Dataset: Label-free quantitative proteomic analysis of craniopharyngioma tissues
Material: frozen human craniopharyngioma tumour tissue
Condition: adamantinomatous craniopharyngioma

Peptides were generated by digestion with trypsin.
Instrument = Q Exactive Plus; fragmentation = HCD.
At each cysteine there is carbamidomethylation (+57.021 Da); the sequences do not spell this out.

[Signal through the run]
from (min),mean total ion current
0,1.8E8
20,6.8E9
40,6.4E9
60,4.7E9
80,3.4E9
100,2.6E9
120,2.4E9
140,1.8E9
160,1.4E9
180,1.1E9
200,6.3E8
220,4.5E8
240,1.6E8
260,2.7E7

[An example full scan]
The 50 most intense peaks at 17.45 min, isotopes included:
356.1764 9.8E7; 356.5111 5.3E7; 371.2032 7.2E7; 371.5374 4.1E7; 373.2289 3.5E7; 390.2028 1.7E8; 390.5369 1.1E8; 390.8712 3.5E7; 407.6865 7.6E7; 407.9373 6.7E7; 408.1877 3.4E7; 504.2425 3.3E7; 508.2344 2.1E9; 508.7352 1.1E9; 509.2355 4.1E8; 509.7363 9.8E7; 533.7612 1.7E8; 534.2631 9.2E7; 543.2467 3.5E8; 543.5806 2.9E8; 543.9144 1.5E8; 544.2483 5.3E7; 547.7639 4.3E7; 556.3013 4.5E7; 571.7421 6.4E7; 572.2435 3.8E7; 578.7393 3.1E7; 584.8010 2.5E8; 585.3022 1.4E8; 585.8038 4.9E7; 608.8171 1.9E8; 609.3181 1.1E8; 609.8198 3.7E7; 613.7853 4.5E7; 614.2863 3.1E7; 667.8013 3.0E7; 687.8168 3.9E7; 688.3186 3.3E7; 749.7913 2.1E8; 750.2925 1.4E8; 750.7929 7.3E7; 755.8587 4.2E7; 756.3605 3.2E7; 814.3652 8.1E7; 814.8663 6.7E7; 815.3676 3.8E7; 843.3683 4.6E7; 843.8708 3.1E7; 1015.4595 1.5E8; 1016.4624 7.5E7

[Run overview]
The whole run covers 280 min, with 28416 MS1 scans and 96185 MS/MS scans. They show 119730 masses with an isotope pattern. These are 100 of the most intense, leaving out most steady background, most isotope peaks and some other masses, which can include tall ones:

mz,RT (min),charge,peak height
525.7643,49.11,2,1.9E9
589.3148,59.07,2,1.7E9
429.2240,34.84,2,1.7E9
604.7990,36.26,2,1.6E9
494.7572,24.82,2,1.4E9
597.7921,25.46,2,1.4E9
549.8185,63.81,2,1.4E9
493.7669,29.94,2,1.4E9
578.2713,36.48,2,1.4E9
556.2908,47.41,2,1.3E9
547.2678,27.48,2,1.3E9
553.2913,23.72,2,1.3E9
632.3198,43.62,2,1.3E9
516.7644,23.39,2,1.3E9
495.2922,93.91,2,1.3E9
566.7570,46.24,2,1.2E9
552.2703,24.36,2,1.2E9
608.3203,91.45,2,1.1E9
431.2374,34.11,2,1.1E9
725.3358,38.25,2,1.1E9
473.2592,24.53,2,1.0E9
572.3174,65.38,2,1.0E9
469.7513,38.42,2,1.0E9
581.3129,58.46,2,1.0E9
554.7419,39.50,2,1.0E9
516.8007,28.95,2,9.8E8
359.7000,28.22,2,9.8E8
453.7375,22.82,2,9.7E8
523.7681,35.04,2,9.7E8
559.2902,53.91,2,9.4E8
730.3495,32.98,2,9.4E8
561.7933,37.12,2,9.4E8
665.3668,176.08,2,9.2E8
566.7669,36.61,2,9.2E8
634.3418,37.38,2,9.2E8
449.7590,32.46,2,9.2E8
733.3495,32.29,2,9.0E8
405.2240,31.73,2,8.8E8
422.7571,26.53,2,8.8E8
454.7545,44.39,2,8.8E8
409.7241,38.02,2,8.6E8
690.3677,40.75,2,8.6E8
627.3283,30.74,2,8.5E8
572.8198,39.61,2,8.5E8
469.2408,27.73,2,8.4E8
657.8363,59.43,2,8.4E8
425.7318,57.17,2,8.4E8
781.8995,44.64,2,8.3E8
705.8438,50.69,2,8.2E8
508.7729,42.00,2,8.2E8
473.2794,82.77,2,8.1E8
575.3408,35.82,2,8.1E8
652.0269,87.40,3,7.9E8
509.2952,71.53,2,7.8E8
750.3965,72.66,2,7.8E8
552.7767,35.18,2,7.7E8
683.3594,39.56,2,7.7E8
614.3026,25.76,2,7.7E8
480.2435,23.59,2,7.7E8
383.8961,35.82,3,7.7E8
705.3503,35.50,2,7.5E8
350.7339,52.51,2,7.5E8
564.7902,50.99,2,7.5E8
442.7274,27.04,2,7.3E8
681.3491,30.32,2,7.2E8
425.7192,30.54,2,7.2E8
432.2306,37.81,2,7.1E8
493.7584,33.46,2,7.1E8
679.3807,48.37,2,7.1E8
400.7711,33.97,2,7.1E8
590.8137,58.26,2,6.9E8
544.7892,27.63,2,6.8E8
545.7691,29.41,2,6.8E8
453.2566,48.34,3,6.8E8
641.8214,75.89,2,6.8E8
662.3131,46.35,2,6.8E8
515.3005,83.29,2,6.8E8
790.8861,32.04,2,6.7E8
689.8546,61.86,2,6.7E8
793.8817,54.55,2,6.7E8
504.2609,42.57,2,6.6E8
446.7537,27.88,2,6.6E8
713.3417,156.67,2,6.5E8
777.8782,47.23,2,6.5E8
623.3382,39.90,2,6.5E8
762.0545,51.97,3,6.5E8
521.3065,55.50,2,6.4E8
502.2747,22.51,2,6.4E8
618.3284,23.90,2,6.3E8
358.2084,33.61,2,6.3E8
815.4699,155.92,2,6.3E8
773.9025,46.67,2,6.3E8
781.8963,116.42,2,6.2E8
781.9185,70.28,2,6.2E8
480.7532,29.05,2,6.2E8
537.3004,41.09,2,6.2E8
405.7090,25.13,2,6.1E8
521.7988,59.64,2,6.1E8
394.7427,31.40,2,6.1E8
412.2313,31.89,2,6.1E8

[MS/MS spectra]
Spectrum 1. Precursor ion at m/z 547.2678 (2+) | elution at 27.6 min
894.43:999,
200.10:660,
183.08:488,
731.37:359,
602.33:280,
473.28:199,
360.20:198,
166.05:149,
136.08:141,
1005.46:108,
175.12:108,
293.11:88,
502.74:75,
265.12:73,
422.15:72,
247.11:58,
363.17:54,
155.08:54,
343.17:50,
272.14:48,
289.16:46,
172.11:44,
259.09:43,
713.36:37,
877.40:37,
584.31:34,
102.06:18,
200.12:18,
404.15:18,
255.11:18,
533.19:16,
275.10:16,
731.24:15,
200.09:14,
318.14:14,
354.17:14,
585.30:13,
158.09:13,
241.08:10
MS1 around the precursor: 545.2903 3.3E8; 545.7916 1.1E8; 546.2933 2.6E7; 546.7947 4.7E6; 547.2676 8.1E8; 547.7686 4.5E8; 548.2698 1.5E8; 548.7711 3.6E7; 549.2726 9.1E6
Leading candidate: AQYEEIANR
How sure: almost certain, 99%
Protein: Keratin, type II cytoskeletal 5 (KRT5, P13647) (or a close relative)
Interpreted peaks:
m/z 102.06: imm. E
m/z 136.08: imm. Y
m/z 158.09: y1-NH3
m/z 172.11: a2
m/z 175.12: y1
m/z 183.08: b2-NH3
m/z 200.10: b2
m/z 241.08: internal EE-H2O
m/z 259.09: internal EE
m/z 265.12: internal YE-CO
m/z 272.14: y2-NH3
m/z 275.10: internal YE-H2O
m/z 289.16: y2
m/z 293.11: internal YE
m/z 343.17: y3-NH3
m/z 360.20: y3
m/z 363.17: b3
m/z 404.15: internal YEE-H2O
m/z 422.15: internal YEE
m/z 473.28: y4
m/z 502.74: y8-H2O++
m/z 584.31: y5-H2O
m/z 585.30: y5-NH3
m/z 602.33: y5
m/z 713.36: y6-H2O
m/z 731.37: y6
m/z 877.40: y7-NH3
m/z 894.43: y7
m/z 1005.46: y8-NH3

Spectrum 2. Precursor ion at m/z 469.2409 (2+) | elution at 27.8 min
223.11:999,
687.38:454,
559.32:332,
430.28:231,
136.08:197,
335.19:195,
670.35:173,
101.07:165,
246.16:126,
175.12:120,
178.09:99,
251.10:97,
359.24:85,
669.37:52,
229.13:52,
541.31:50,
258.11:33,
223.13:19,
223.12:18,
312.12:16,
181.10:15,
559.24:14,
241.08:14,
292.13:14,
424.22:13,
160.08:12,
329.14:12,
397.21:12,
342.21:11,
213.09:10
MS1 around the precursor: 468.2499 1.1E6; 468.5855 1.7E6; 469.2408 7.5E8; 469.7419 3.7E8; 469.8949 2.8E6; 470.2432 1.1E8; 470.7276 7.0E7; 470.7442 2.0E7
Leading candidate: TYNEALAR
How sure: almost certain, 99%
Protein: Protein unc-13 homolog D (UNC13D, Q70J99)
Interpreted peaks:
m/z 136.08: imm. Y
m/z 175.12: y1
m/z 229.13: y2-NH3
m/z 246.16: y2
m/z 342.21: y3-NH3
m/z 359.24: y3
m/z 430.28: y4
m/z 541.31: y5-H2O
m/z 559.32: y5

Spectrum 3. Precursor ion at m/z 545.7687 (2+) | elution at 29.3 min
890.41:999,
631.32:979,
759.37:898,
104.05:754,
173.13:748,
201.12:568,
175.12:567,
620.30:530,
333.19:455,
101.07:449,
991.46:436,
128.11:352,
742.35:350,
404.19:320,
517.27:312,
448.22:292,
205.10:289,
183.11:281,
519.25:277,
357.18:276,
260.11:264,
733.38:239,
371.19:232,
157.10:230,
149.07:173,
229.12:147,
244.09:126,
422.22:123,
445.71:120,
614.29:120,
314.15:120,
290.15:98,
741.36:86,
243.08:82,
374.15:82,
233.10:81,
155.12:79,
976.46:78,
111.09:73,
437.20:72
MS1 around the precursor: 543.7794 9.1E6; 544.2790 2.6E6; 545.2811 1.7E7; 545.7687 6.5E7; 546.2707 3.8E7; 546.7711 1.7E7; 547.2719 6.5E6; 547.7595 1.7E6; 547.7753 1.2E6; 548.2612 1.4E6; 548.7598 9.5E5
Leading candidate: VTMQNLNDR
How sure: almost certain, 99%
Protein: Keratin, type I cytoskeletal 14 (KRT14, P02533) (or a close relative)
Interpreted peaks:
m/z 101.07: imm. Q
m/z 104.05: imm. M
m/z 173.13: a2
m/z 175.12: y1
m/z 183.11: b2-H2O
m/z 201.12: b2
m/z 205.10: internal TM-CO
m/z 233.10: internal TM
m/z 260.11: internal MQ
m/z 290.15: y2
m/z 314.15: b3-H2O
m/z 371.19: y6-H2O++
m/z 374.15: internal MQN
m/z 404.19: y3
m/z 437.20: y7-NH3++
m/z 445.71: y7++
m/z 517.27: y4
m/z 614.29: y5-NH3
m/z 631.32: y5
m/z 741.36: y6-H2O
m/z 742.35: y6-NH3
m/z 759.37: y6
m/z 890.41: y7
m/z 991.46: y8

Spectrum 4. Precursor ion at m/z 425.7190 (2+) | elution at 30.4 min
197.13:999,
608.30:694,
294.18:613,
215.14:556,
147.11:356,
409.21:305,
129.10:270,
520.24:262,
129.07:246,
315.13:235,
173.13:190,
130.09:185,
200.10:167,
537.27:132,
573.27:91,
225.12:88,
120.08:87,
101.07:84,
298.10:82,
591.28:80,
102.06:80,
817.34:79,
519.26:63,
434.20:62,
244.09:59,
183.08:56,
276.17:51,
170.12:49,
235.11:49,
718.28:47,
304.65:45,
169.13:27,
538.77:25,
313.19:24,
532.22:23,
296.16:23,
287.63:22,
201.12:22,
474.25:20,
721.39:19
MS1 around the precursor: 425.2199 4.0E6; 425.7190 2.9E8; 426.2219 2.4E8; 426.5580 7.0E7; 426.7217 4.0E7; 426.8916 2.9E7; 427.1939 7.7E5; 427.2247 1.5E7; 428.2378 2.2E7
Leading candidate: EIAQDFK
How sure: almost certain, 99%
Protein: Histone H3.3 (H3-3A, P84243) (or a close relative)
Interpreted peaks:
m/z 101.07: imm. Q
m/z 102.06: a1
m/z 120.08: imm. F
m/z 129.10: y1-H2O
m/z 130.09: y1-NH3
m/z 147.11: y1
m/z 200.10: internal AQ
m/z 215.14: a2
m/z 225.12: b2-H2O
m/z 244.09: internal QD
m/z 276.17: y2-H2O
m/z 294.18: y2
m/z 296.16: b3-H2O
m/z 304.65: y5++
m/z 313.19: internal IAQ
m/z 315.13: internal AQD
m/z 409.21: y3
m/z 519.26: y4-H2O
m/z 520.24: y4-NH3
m/z 537.27: y4
m/z 591.28: y5-NH3
m/z 608.30: y5
m/z 721.39: y6

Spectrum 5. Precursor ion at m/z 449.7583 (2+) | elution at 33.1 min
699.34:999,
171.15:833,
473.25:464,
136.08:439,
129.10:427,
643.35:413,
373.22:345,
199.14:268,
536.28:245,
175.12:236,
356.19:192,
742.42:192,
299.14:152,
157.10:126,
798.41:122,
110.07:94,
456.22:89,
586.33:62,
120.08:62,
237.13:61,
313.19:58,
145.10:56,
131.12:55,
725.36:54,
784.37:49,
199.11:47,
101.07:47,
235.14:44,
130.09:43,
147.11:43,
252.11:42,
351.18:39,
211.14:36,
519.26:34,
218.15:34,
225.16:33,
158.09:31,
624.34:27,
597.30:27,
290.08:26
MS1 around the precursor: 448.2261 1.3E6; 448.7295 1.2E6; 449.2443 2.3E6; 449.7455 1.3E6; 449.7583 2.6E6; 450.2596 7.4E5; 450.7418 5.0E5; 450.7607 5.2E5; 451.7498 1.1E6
Leading candidate: GVVGLP[+15.9949]GQR
How sure: more likely than not, 70%
Also possible: something unlisted [less likely, 30%]
Protein: Collagen alpha-1(I) chain (COL1A1, P02452), if the peptide is right
Interpreted peaks:
m/z 101.07: imm. Q
m/z 129.10: a2
m/z 157.10: b2
m/z 158.09: y1-NH3
m/z 175.12: y1
m/z 237.13: y4++
m/z 313.19: b4
m/z 456.22: y4-NH3
m/z 473.25: y4
m/z 586.33: y5
m/z 643.35: y6
m/z 742.42: y7

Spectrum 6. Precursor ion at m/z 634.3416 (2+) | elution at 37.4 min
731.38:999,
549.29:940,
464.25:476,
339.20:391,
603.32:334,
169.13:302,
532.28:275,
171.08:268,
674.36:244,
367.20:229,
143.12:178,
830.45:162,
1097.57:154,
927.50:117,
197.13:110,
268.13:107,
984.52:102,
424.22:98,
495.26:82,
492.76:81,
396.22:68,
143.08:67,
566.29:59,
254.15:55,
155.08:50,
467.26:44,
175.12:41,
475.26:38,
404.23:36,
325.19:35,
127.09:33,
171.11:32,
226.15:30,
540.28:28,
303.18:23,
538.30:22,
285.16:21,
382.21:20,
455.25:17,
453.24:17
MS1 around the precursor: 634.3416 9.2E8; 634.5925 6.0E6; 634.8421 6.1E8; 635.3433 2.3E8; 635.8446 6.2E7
Leading candidate: GIP[+15.9949]GPVGAAGATGAR
How sure: highly likely, 90%
Protein: Collagen alpha-2(I) chain (COL1A2, P08123)
Interpreted peaks:
m/z 127.09: internal GP-CO
m/z 143.08: internal AA
m/z 143.12: a2
m/z 155.08: internal GP
m/z 169.13: internal PV-CO
m/z 171.08: internal P[+15.9949]G
m/z 171.11: b2
m/z 175.12: y1
m/z 197.13: internal PV
m/z 254.15: internal GPV
m/z 268.13: internal P[+15.9949]GP
m/z 303.18: y3
m/z 325.19: internal PVGA
m/z 367.20: internal P[+15.9949]GPV
m/z 396.22: internal PVGAA
m/z 404.23: y4
m/z 424.22: internal P[+15.9949]GPVG
m/z 453.24: internal PVGAAG
m/z 455.25: y11-H2O++
m/z 464.25: y11++
m/z 475.26: y5
m/z 492.76: y12++
m/z 495.26: internal P[+15.9949]GPVGA
m/z 532.28: y6
m/z 540.28: y13-H2O++
m/z 549.29: y13++
m/z 603.32: y7
m/z 674.36: y8
m/z 731.38: y9
m/z 830.45: y10
m/z 927.50: y11
m/z 984.52: y12
m/z 1097.57: y13

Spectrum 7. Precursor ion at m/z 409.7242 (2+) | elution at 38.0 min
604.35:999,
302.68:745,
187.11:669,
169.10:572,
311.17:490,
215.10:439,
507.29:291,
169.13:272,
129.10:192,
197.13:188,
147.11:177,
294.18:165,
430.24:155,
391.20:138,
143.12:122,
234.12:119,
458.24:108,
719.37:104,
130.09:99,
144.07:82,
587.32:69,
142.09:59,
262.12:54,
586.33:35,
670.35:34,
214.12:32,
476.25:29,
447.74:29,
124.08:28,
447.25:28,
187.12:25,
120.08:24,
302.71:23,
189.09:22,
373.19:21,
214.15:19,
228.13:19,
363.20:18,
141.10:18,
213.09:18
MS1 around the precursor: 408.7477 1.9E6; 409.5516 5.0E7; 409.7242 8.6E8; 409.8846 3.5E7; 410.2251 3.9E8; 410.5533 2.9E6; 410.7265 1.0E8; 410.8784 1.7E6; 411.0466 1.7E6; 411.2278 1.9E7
Leading candidate: VDPVNFK
How sure: almost certain, 99%
Protein: Hemoglobin subunit alpha (HBA1, P69905) (or a close relative)
Interpreted peaks:
m/z 120.08: imm. F
m/z 129.10: y1-H2O
m/z 130.09: y1-NH3
m/z 147.11: y1
m/z 169.13: internal PV-CO
m/z 187.11: a2
m/z 197.13: internal PV
m/z 213.09: internal DP
m/z 214.12: internal VN
m/z 215.10: b2
m/z 234.12: internal NF-CO
m/z 262.12: internal NF
m/z 294.18: y2
m/z 302.68: y5++
m/z 311.17: internal PVN
m/z 391.20: y3-NH3
m/z 458.24: internal PVNF
m/z 507.29: y4
m/z 587.32: y5-NH3
m/z 604.35: y5
m/z 719.37: y6

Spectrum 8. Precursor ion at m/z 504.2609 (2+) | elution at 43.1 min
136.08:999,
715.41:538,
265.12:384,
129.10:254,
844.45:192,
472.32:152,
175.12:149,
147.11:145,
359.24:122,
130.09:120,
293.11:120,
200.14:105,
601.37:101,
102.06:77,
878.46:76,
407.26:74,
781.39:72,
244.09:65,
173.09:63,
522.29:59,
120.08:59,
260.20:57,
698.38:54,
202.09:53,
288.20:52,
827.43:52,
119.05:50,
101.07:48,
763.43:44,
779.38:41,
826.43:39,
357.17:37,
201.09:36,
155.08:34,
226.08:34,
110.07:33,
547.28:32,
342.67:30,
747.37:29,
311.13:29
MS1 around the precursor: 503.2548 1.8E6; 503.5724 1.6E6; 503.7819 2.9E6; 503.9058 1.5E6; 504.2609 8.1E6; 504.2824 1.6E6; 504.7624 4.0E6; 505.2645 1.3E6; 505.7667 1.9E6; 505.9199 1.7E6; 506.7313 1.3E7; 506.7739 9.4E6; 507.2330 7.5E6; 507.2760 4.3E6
Leading candidate: YENELALR
How sure: almost certain, 99%
Protein: Keratin, type I cytoskeletal 13 (KRT13, P13646) (or a close relative)
Interpreted peaks:
m/z 102.06: imm. E
m/z 136.08: imm. Y
m/z 175.12: y1
m/z 226.08: internal EN-H2O
m/z 244.09: internal EN
m/z 265.12: a2
m/z 288.20: y2
m/z 293.11: b2
m/z 357.17: internal NEL
m/z 359.24: y3
m/z 472.32: y4
m/z 601.37: y5
m/z 698.38: y6-NH3
m/z 715.41: y6
m/z 826.43: y7-H2O
m/z 827.43: y7-NH3
m/z 844.45: y7

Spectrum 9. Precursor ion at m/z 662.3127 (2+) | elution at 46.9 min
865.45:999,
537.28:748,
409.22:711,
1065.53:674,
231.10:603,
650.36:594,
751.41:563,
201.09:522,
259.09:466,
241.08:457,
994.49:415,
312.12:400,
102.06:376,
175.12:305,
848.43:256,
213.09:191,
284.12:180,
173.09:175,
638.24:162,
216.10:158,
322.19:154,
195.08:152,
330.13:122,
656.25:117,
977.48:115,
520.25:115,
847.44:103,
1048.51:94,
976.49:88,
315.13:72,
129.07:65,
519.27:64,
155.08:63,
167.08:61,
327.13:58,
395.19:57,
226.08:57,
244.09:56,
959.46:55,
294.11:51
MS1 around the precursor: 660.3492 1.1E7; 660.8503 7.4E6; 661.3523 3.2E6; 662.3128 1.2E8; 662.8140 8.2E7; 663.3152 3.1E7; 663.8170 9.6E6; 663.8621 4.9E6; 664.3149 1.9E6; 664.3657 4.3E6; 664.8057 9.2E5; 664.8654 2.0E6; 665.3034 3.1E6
Leading candidate: EEAENTLQSFR
How sure: almost certain, 99%
Protein: Vimentin (VIM, P08670)
Interpreted peaks:
m/z 102.06: a1
m/z 173.09: internal EA-CO
m/z 175.12: y1
m/z 201.09: internal EA
m/z 216.10: internal NT
m/z 226.08: internal EN-H2O
m/z 231.10: a2
m/z 241.08: b2-H2O
m/z 244.09: internal EN
m/z 259.09: b2
m/z 312.12: b3-H2O
m/z 315.13: internal AEN
m/z 322.19: y2
m/z 330.13: b3
m/z 409.22: y3
m/z 519.27: y4-H2O
m/z 520.25: y4-NH3
m/z 537.28: y4
m/z 650.36: y5
m/z 656.25: b6-H2O
m/z 751.41: y6
m/z 847.44: y7-H2O
m/z 848.43: y7-NH3
m/z 865.45: y7
m/z 976.49: y8-H2O
m/z 977.48: y8-NH3
m/z 994.49: y8
m/z 1048.51: y9-NH3
m/z 1065.53: y9

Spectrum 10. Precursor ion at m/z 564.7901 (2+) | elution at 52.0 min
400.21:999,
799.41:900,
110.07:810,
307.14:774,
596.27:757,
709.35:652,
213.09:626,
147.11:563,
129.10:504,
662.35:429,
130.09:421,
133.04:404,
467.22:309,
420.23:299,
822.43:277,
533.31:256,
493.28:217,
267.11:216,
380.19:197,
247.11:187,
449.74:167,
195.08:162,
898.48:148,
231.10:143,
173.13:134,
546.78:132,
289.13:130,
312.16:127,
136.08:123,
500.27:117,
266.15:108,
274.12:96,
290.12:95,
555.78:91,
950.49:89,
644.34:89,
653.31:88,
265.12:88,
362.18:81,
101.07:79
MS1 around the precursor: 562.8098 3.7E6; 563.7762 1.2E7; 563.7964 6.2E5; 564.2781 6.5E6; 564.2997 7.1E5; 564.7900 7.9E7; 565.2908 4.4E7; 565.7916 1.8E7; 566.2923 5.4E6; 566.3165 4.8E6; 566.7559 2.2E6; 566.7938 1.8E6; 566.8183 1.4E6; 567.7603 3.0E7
Leading candidate: [+42.0106]-STVHEILCK
How sure: almost certain, 99%
Protein: Annexin A2 (ANXA2, P07355) (or a close relative)
Interpreted peaks:
m/z 110.07: imm. H
m/z 129.10: y1-H2O
m/z 130.09: y1-NH3
m/z 133.04: imm. C(cam)
m/z 147.11: y1
m/z 213.09: b2-H2O
m/z 231.10: b2
m/z 267.11: internal HE
m/z 274.12: internal LC
m/z 289.13: y2-H2O
m/z 290.12: y2-NH3
m/z 307.14: y2
m/z 312.16: b3-H2O
m/z 362.18: internal HEI-H2O
m/z 380.19: internal HEI
m/z 400.21: y6++
m/z 420.23: y3
m/z 449.74: y7++
m/z 467.22: b4
m/z 493.28: internal HEIL
m/z 500.27: y8++
m/z 533.31: y4
m/z 555.78: parent-H2O++
m/z 596.27: b5
m/z 644.34: y5-H2O
m/z 662.35: y5
m/z 709.35: b6
m/z 799.41: y6
m/z 822.43: b7
m/z 898.48: y7

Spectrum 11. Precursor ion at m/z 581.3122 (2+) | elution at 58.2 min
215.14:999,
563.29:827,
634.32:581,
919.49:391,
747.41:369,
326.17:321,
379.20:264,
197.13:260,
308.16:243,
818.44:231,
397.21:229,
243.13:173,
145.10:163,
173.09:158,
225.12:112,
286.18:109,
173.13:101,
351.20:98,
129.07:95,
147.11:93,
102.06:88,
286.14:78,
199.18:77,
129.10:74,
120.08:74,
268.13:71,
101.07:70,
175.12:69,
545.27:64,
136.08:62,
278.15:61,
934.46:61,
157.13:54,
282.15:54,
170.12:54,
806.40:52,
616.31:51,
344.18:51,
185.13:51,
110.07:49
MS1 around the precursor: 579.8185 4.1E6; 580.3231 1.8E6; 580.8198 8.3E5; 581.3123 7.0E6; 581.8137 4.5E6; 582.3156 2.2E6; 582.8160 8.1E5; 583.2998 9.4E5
Leading candidate: EITALAPSTMK
How sure: almost certain, 99%
Protein: Actin, cytoplasmic 1 (ACTB, P60709) (or a close relative)
Interpreted peaks:
m/z 102.06: a1
m/z 129.10: y1-H2O
m/z 145.10: internal TA-CO
m/z 147.11: y1
m/z 157.13: internal AL-CO
m/z 173.09: internal TA
m/z 185.13: internal AL
m/z 215.14: a2
m/z 225.12: b2-H2O
m/z 243.13: b2
m/z 268.13: internal PST-H2O
m/z 278.15: y2
m/z 282.15: y5++
m/z 286.14: internal PST
m/z 286.18: internal ITA
m/z 326.17: b3-H2O
m/z 344.18: b3
m/z 379.20: y3
m/z 397.21: b4-H2O
m/z 545.27: y5-H2O
m/z 563.29: y5
m/z 616.31: y6-H2O
m/z 634.32: y6
m/z 747.41: y7
m/z 818.44: y8
m/z 919.49: y9

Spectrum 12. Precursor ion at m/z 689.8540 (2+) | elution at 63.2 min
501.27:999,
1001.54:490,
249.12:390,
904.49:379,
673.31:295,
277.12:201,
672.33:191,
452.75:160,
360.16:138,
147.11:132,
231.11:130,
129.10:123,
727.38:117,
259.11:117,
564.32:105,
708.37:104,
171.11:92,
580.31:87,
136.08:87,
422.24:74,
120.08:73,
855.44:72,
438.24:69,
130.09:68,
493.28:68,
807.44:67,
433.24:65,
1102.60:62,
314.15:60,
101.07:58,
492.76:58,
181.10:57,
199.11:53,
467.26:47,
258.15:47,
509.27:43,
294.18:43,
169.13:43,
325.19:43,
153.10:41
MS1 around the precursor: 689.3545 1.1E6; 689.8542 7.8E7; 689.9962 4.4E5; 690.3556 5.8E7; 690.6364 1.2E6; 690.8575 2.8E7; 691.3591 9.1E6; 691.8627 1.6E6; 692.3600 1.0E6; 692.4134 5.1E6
Leading candidate: EFTPPVQAAYQK
How sure: almost certain, 99%
Protein: Hemoglobin subunit beta (HBB, P68871) (or a close relative)
Interpreted peaks:
m/z 101.07: imm. Q
m/z 120.08: imm. F
m/z 129.10: y1-H2O
m/z 130.09: y1-NH3
m/z 136.08: imm. Y
m/z 147.11: y1
m/z 171.11: internal TP-CO
m/z 181.10: internal TP-H2O
m/z 199.11: internal TP
m/z 249.12: a2
m/z 258.15: y2-NH3
m/z 259.11: b2-H2O
m/z 277.12: b2
m/z 294.18: internal PPV
m/z 325.19: internal PVQ
m/z 360.16: b3-H2O
m/z 422.24: internal PPVQ
m/z 438.24: y3
m/z 452.75: y8++
m/z 467.26: internal PVQAA
m/z 492.76: y9-NH3++
m/z 493.28: internal PPVQA
m/z 501.27: y9++
m/z 509.27: y4
m/z 564.32: internal PPVQAA
m/z 580.31: y5
m/z 708.37: y6
m/z 807.44: y7
m/z 904.49: y8
m/z 1001.54: y9
m/z 1102.60: y10

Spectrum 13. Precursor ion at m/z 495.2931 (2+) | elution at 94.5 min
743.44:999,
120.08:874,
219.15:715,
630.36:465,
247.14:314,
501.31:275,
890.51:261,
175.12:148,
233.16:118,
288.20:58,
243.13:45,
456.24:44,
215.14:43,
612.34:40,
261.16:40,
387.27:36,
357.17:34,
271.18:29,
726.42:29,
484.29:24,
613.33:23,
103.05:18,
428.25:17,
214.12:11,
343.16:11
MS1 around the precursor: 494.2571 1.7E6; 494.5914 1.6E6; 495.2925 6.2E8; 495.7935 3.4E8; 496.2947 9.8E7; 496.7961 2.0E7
Leading candidate: VFLENVIR
How sure: almost certain, 99%
Protein: Histone H4 (H4C1, P62805)
Interpreted peaks:
m/z 120.08: imm. F
m/z 175.12: y1
m/z 214.12: internal NV
m/z 215.14: internal LE-CO
m/z 219.15: a2
m/z 233.16: internal FL-CO
m/z 243.13: internal LE
m/z 247.14: b2
m/z 261.16: internal FL
m/z 271.18: y2-NH3
m/z 288.20: y2
m/z 343.16: internal ENV
m/z 357.17: internal LEN
m/z 387.27: y3
m/z 456.24: internal LENV
m/z 484.29: y4-NH3
m/z 501.31: y4
m/z 612.34: y5-H2O
m/z 613.33: y5-NH3
m/z 630.36: y5
m/z 726.42: y6-NH3
m/z 743.44: y6
m/z 890.51: y7

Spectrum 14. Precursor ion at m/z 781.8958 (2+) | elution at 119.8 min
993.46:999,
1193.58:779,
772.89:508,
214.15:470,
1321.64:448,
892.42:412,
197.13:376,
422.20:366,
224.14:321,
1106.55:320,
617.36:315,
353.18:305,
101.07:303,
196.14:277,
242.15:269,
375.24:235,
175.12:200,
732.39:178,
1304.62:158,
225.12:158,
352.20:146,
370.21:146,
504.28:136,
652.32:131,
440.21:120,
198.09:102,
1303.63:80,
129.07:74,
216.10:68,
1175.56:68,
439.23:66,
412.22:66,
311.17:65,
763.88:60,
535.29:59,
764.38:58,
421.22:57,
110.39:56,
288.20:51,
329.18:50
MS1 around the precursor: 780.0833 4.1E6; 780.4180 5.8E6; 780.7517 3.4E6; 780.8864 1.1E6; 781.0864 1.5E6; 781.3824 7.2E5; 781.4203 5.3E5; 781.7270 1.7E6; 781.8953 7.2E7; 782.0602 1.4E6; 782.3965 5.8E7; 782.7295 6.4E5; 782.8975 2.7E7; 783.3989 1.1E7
Leading candidate: QLQSLTCDLESLR
How sure: almost certain, 99%
Protein: Glial fibrillary acidic protein (GFAP, P14136)
Interpreted peaks:
m/z 101.07: a1
m/z 175.12: y1
m/z 198.09: internal QS-H2O
m/z 214.15: a2
m/z 216.10: internal QS
m/z 224.14: b2-H2O
m/z 225.12: b2-NH3
m/z 242.15: b2
m/z 288.20: y2
m/z 311.17: internal LQS-H2O
m/z 329.18: internal LQS
m/z 352.20: b3-H2O
m/z 353.18: b3-NH3
m/z 370.21: b3
m/z 375.24: y3
m/z 439.23: b4-H2O
m/z 440.21: b4-NH3
m/z 504.28: y4
m/z 617.36: y5
m/z 652.32: y11-H2O++
m/z 732.39: y6
m/z 772.89: parent-H2O++
m/z 892.42: y7
m/z 993.46: y8
m/z 1106.55: y9
m/z 1193.58: y10
m/z 1303.63: y11-H2O
m/z 1304.62: y11-NH3
m/z 1321.64: y11

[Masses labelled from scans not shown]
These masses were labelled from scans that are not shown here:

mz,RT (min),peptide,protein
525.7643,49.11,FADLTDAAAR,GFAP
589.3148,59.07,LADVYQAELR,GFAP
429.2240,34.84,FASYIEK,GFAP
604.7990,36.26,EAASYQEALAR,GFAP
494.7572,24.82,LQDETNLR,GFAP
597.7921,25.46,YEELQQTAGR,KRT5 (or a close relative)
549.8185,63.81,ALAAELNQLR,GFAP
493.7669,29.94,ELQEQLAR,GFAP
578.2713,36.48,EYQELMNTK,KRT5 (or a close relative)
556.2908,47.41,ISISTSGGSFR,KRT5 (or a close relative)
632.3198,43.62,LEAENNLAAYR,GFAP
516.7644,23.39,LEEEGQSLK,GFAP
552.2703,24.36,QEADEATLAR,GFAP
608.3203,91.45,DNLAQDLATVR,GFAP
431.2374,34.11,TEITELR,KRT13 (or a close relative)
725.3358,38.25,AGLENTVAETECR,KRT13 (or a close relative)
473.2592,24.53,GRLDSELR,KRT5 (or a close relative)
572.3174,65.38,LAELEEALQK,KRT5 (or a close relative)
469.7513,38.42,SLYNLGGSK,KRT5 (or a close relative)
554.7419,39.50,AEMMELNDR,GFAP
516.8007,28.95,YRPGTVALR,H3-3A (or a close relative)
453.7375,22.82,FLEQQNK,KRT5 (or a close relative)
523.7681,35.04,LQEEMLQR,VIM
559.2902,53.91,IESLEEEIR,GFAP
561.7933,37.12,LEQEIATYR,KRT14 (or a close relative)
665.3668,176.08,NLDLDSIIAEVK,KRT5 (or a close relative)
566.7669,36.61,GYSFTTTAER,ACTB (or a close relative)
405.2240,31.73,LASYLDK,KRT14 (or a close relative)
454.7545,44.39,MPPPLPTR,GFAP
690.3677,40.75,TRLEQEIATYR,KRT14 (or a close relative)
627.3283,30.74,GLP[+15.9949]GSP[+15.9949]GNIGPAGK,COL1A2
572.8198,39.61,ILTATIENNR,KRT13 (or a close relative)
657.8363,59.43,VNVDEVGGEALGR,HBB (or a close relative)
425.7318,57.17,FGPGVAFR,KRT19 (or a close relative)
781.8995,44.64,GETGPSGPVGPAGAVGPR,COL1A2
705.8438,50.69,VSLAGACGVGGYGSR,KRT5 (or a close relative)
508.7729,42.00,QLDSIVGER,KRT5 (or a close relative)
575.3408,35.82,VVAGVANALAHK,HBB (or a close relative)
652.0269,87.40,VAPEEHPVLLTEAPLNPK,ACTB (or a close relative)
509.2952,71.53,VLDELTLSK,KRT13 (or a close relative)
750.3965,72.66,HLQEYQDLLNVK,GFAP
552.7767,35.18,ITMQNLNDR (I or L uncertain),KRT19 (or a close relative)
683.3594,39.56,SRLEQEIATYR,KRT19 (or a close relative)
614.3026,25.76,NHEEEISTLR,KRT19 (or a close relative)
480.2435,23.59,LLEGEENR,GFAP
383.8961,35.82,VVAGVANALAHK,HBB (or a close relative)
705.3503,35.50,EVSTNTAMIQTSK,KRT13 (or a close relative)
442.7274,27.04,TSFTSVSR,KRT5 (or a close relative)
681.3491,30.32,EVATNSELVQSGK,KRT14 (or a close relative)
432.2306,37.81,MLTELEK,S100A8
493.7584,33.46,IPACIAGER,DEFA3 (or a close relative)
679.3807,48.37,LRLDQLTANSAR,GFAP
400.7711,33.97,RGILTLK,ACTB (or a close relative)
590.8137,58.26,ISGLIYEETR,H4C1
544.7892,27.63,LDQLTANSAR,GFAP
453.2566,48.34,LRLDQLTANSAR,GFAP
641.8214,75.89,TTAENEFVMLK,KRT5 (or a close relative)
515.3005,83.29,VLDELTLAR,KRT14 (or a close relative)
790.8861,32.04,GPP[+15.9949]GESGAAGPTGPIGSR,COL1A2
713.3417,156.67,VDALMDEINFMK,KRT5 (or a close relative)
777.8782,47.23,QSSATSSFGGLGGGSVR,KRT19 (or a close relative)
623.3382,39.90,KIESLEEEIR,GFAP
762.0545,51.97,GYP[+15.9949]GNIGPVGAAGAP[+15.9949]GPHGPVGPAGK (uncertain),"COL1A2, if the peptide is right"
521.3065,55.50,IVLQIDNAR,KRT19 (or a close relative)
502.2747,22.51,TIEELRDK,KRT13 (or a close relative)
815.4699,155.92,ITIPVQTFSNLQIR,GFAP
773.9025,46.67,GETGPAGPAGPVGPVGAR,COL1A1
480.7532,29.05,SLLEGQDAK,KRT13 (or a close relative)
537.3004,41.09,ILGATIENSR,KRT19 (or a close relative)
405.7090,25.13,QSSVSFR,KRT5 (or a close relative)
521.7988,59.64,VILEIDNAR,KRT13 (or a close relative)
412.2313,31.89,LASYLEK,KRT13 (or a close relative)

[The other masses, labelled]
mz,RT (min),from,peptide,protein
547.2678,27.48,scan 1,AQYEEIANR,KRT5 (or a close relative)
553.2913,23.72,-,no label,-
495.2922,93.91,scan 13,VFLENVIR,H4C1
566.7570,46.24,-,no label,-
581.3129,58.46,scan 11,EITALAPSTMK,ACTB (or a close relative)
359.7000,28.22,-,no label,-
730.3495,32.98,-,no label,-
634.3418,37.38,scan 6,GIP[+15.9949]GPVGAAGATGAR,COL1A2
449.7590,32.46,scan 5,GVVGLP[+15.9949]GQR (uncertain),"COL1A1, if the peptide is right"
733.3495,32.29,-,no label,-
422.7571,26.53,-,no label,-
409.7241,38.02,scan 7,VDPVNFK,HBA1 (or a close relative)
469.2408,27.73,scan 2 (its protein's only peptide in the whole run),TYNEALAR,UNC13D (rests on one peptide)
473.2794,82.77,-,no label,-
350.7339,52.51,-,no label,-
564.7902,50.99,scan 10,[+42.0106]-STVHEILCK,ANXA2 (or a close relative)
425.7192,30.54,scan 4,EIAQDFK,H3-3A (or a close relative)
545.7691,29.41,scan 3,VTMQNLNDR,KRT14 (or a close relative)
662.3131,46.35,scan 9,EEAENTLQSFR,VIM
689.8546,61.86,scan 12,EFTPPVQAAYQK,HBB (or a close relative)
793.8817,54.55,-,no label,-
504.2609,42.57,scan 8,YENELALR,KRT13 (or a close relative)
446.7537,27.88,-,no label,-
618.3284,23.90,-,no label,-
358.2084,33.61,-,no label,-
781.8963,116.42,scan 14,QLQSLTCDLESLR,GFAP
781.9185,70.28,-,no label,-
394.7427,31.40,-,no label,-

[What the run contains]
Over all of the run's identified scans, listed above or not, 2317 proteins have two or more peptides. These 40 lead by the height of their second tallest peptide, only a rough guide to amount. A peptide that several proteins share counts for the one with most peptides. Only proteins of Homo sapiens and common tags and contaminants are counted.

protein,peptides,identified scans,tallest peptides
"Glial fibrillary acidic protein (GFAP, P14136)",79,1228,1.9E9 1.7E9 1.7E9
"Keratin, type II cytoskeletal 5 (KRT5, P13647)",83,767,2.1E9 1.7E9 1.4E9
"Keratin, type I cytoskeletal 13 (KRT13, P13646)",42,317,1.1E9 1.1E9 8.5E8
"Actin, cytoplasmic 1 (ACTB, P60709)",45,567,1.9E9 1.0E9 9.2E8
"Histone H2A type 1-B/E (H2AC4, P04908) (or a close relative)",9,48,1.4E9 1.0E9 3.4E8
"Histone H3.3 (H3-3A, P84243)",12,20,1.2E9 9.8E8 7.2E8
"Keratin, type I cytoskeletal 14 (KRT14, P02533)",59,729,9.4E8 8.8E8 8.6E8
"Collagen alpha-2(I) chain (COL1A2, P08123)",39,107,9.2E8 8.5E8 8.3E8
"Hemoglobin subunit beta (HBB, P68871)",16,168,1.4E9 8.4E8 8.1E8
"Keratin, type I cytoskeletal 19 (KRT19, P08727)",45,695,8.4E8 7.7E8 7.7E8
"Histone H4 (H4C1, P62805)",10,167,1.3E9 7.7E8 6.9E8
"Annexin A2 (ANXA2, P07355)",38,473,8.1E8 7.5E8 5.7E8
"Vimentin (VIM, P08670)",58,607,9.7E8 7.1E8 6.8E8
"Histone H2B type 1-J (H2BC11, P06899) (or a close relative)",10,66,1.3E9 6.9E8 3.0E8
"Protein S100-A8 (S100A8, P05109)",9,49,7.1E8 6.8E8 5.9E8
"Collagen alpha-1(I) chain (COL1A1, P02452)",42,157,9.2E8 6.3E8 5.9E8
"Hemoglobin subunit alpha (HBA1, P69905)",22,203,8.6E8 5.8E8 5.1E8
"Albumin (ALB, P02768)",57,368,5.1E8 5.0E8 3.5E8
"Periostin (POSTN, Q15063)",71,369,5.1E8 4.2E8 3.4E8
"Fibrinogen alpha chain (FGA, P02671)",40,209,6.5E8 4.0E8 2.8E8
"ADP/ATP translocase 1 (SLC25A4, P12235)",23,72,4.3E8 3.9E8 2.7E8
"Tubulin alpha-1A chain (TUBA1A, Q71U36) (or a close relative)",40,297,3.8E8 3.8E8 2.1E8
"Keratin, type II cytoskeletal 6A (KRT6A, P02538)",30,128,5.1E8 3.8E8 3.5E8
"Collagen alpha-1(III) chain (COL3A1, P02461)",34,73,3.8E8 3.5E8 3.2E8
"Protein S100-A9 (S100A9, P06702)",10,116,3.6E8 3.4E8 2.8E8
"Annexin A1 (ANXA1, P04083)",34,242,3.5E8 3.1E8 3.0E8
"Histone H2B type 1-D (H2BC5, P58876) (or a close relative)",2,11,3.1E8 3.1E8
"Fibrinogen beta chain (FGB, P02675)",51,518,3.1E8 3.0E8 2.8E8
"Fibrinogen gamma chain (FGG, P02679)",43,271,3.6E8 3.0E8 2.9E8
"Neutrophil defensin 3 (DEFA3, P59666) (or a close relative)",3,5,7.1E8 2.4E8 2.8E7
"Tubulin beta-2A chain (TUBB2A, Q13885)",49,285,3.9E8 2.3E8 2.2E8
"ATP synthase F(1) complex subunit alpha, mitochondrial (ATP5F1A, P25705)",35,232,3.0E8 2.0E8 1.7E8
"Ubiquitin-ribosomal protein eS31 fusion protein (RPS27A, P62979)",6,30,2.7E8 2.0E8 1.8E8
"Histone H1.4 (H1-4, P10412)",4,9,2.9E8 1.9E8 1.0E8
"Collagen alpha-3(VI) chain (COL6A3, P12111)",122,349,1.8E8 1.8E8 1.7E8
"Superoxide dismutase [Mn], mitochondrial (SOD2, P04179)",20,68,4.4E8 1.7E8 1.7E8
"Amine oxidase [flavin-containing] B (MAOB, P27338)",28,114,2.4E8 1.6E8 1.3E8
"Prolargin (PRELP, P51888)",23,91,1.8E8 1.6E8 1.3E8
"Myosin-9 (MYH9, P35579)",102,350,1.6E8 1.5E8 1.4E8
"Sodium/potassium-transporting ATPase subunit alpha-1 (ATP1A1, P05023)",44,159,2.7E8 1.5E8 1.3E8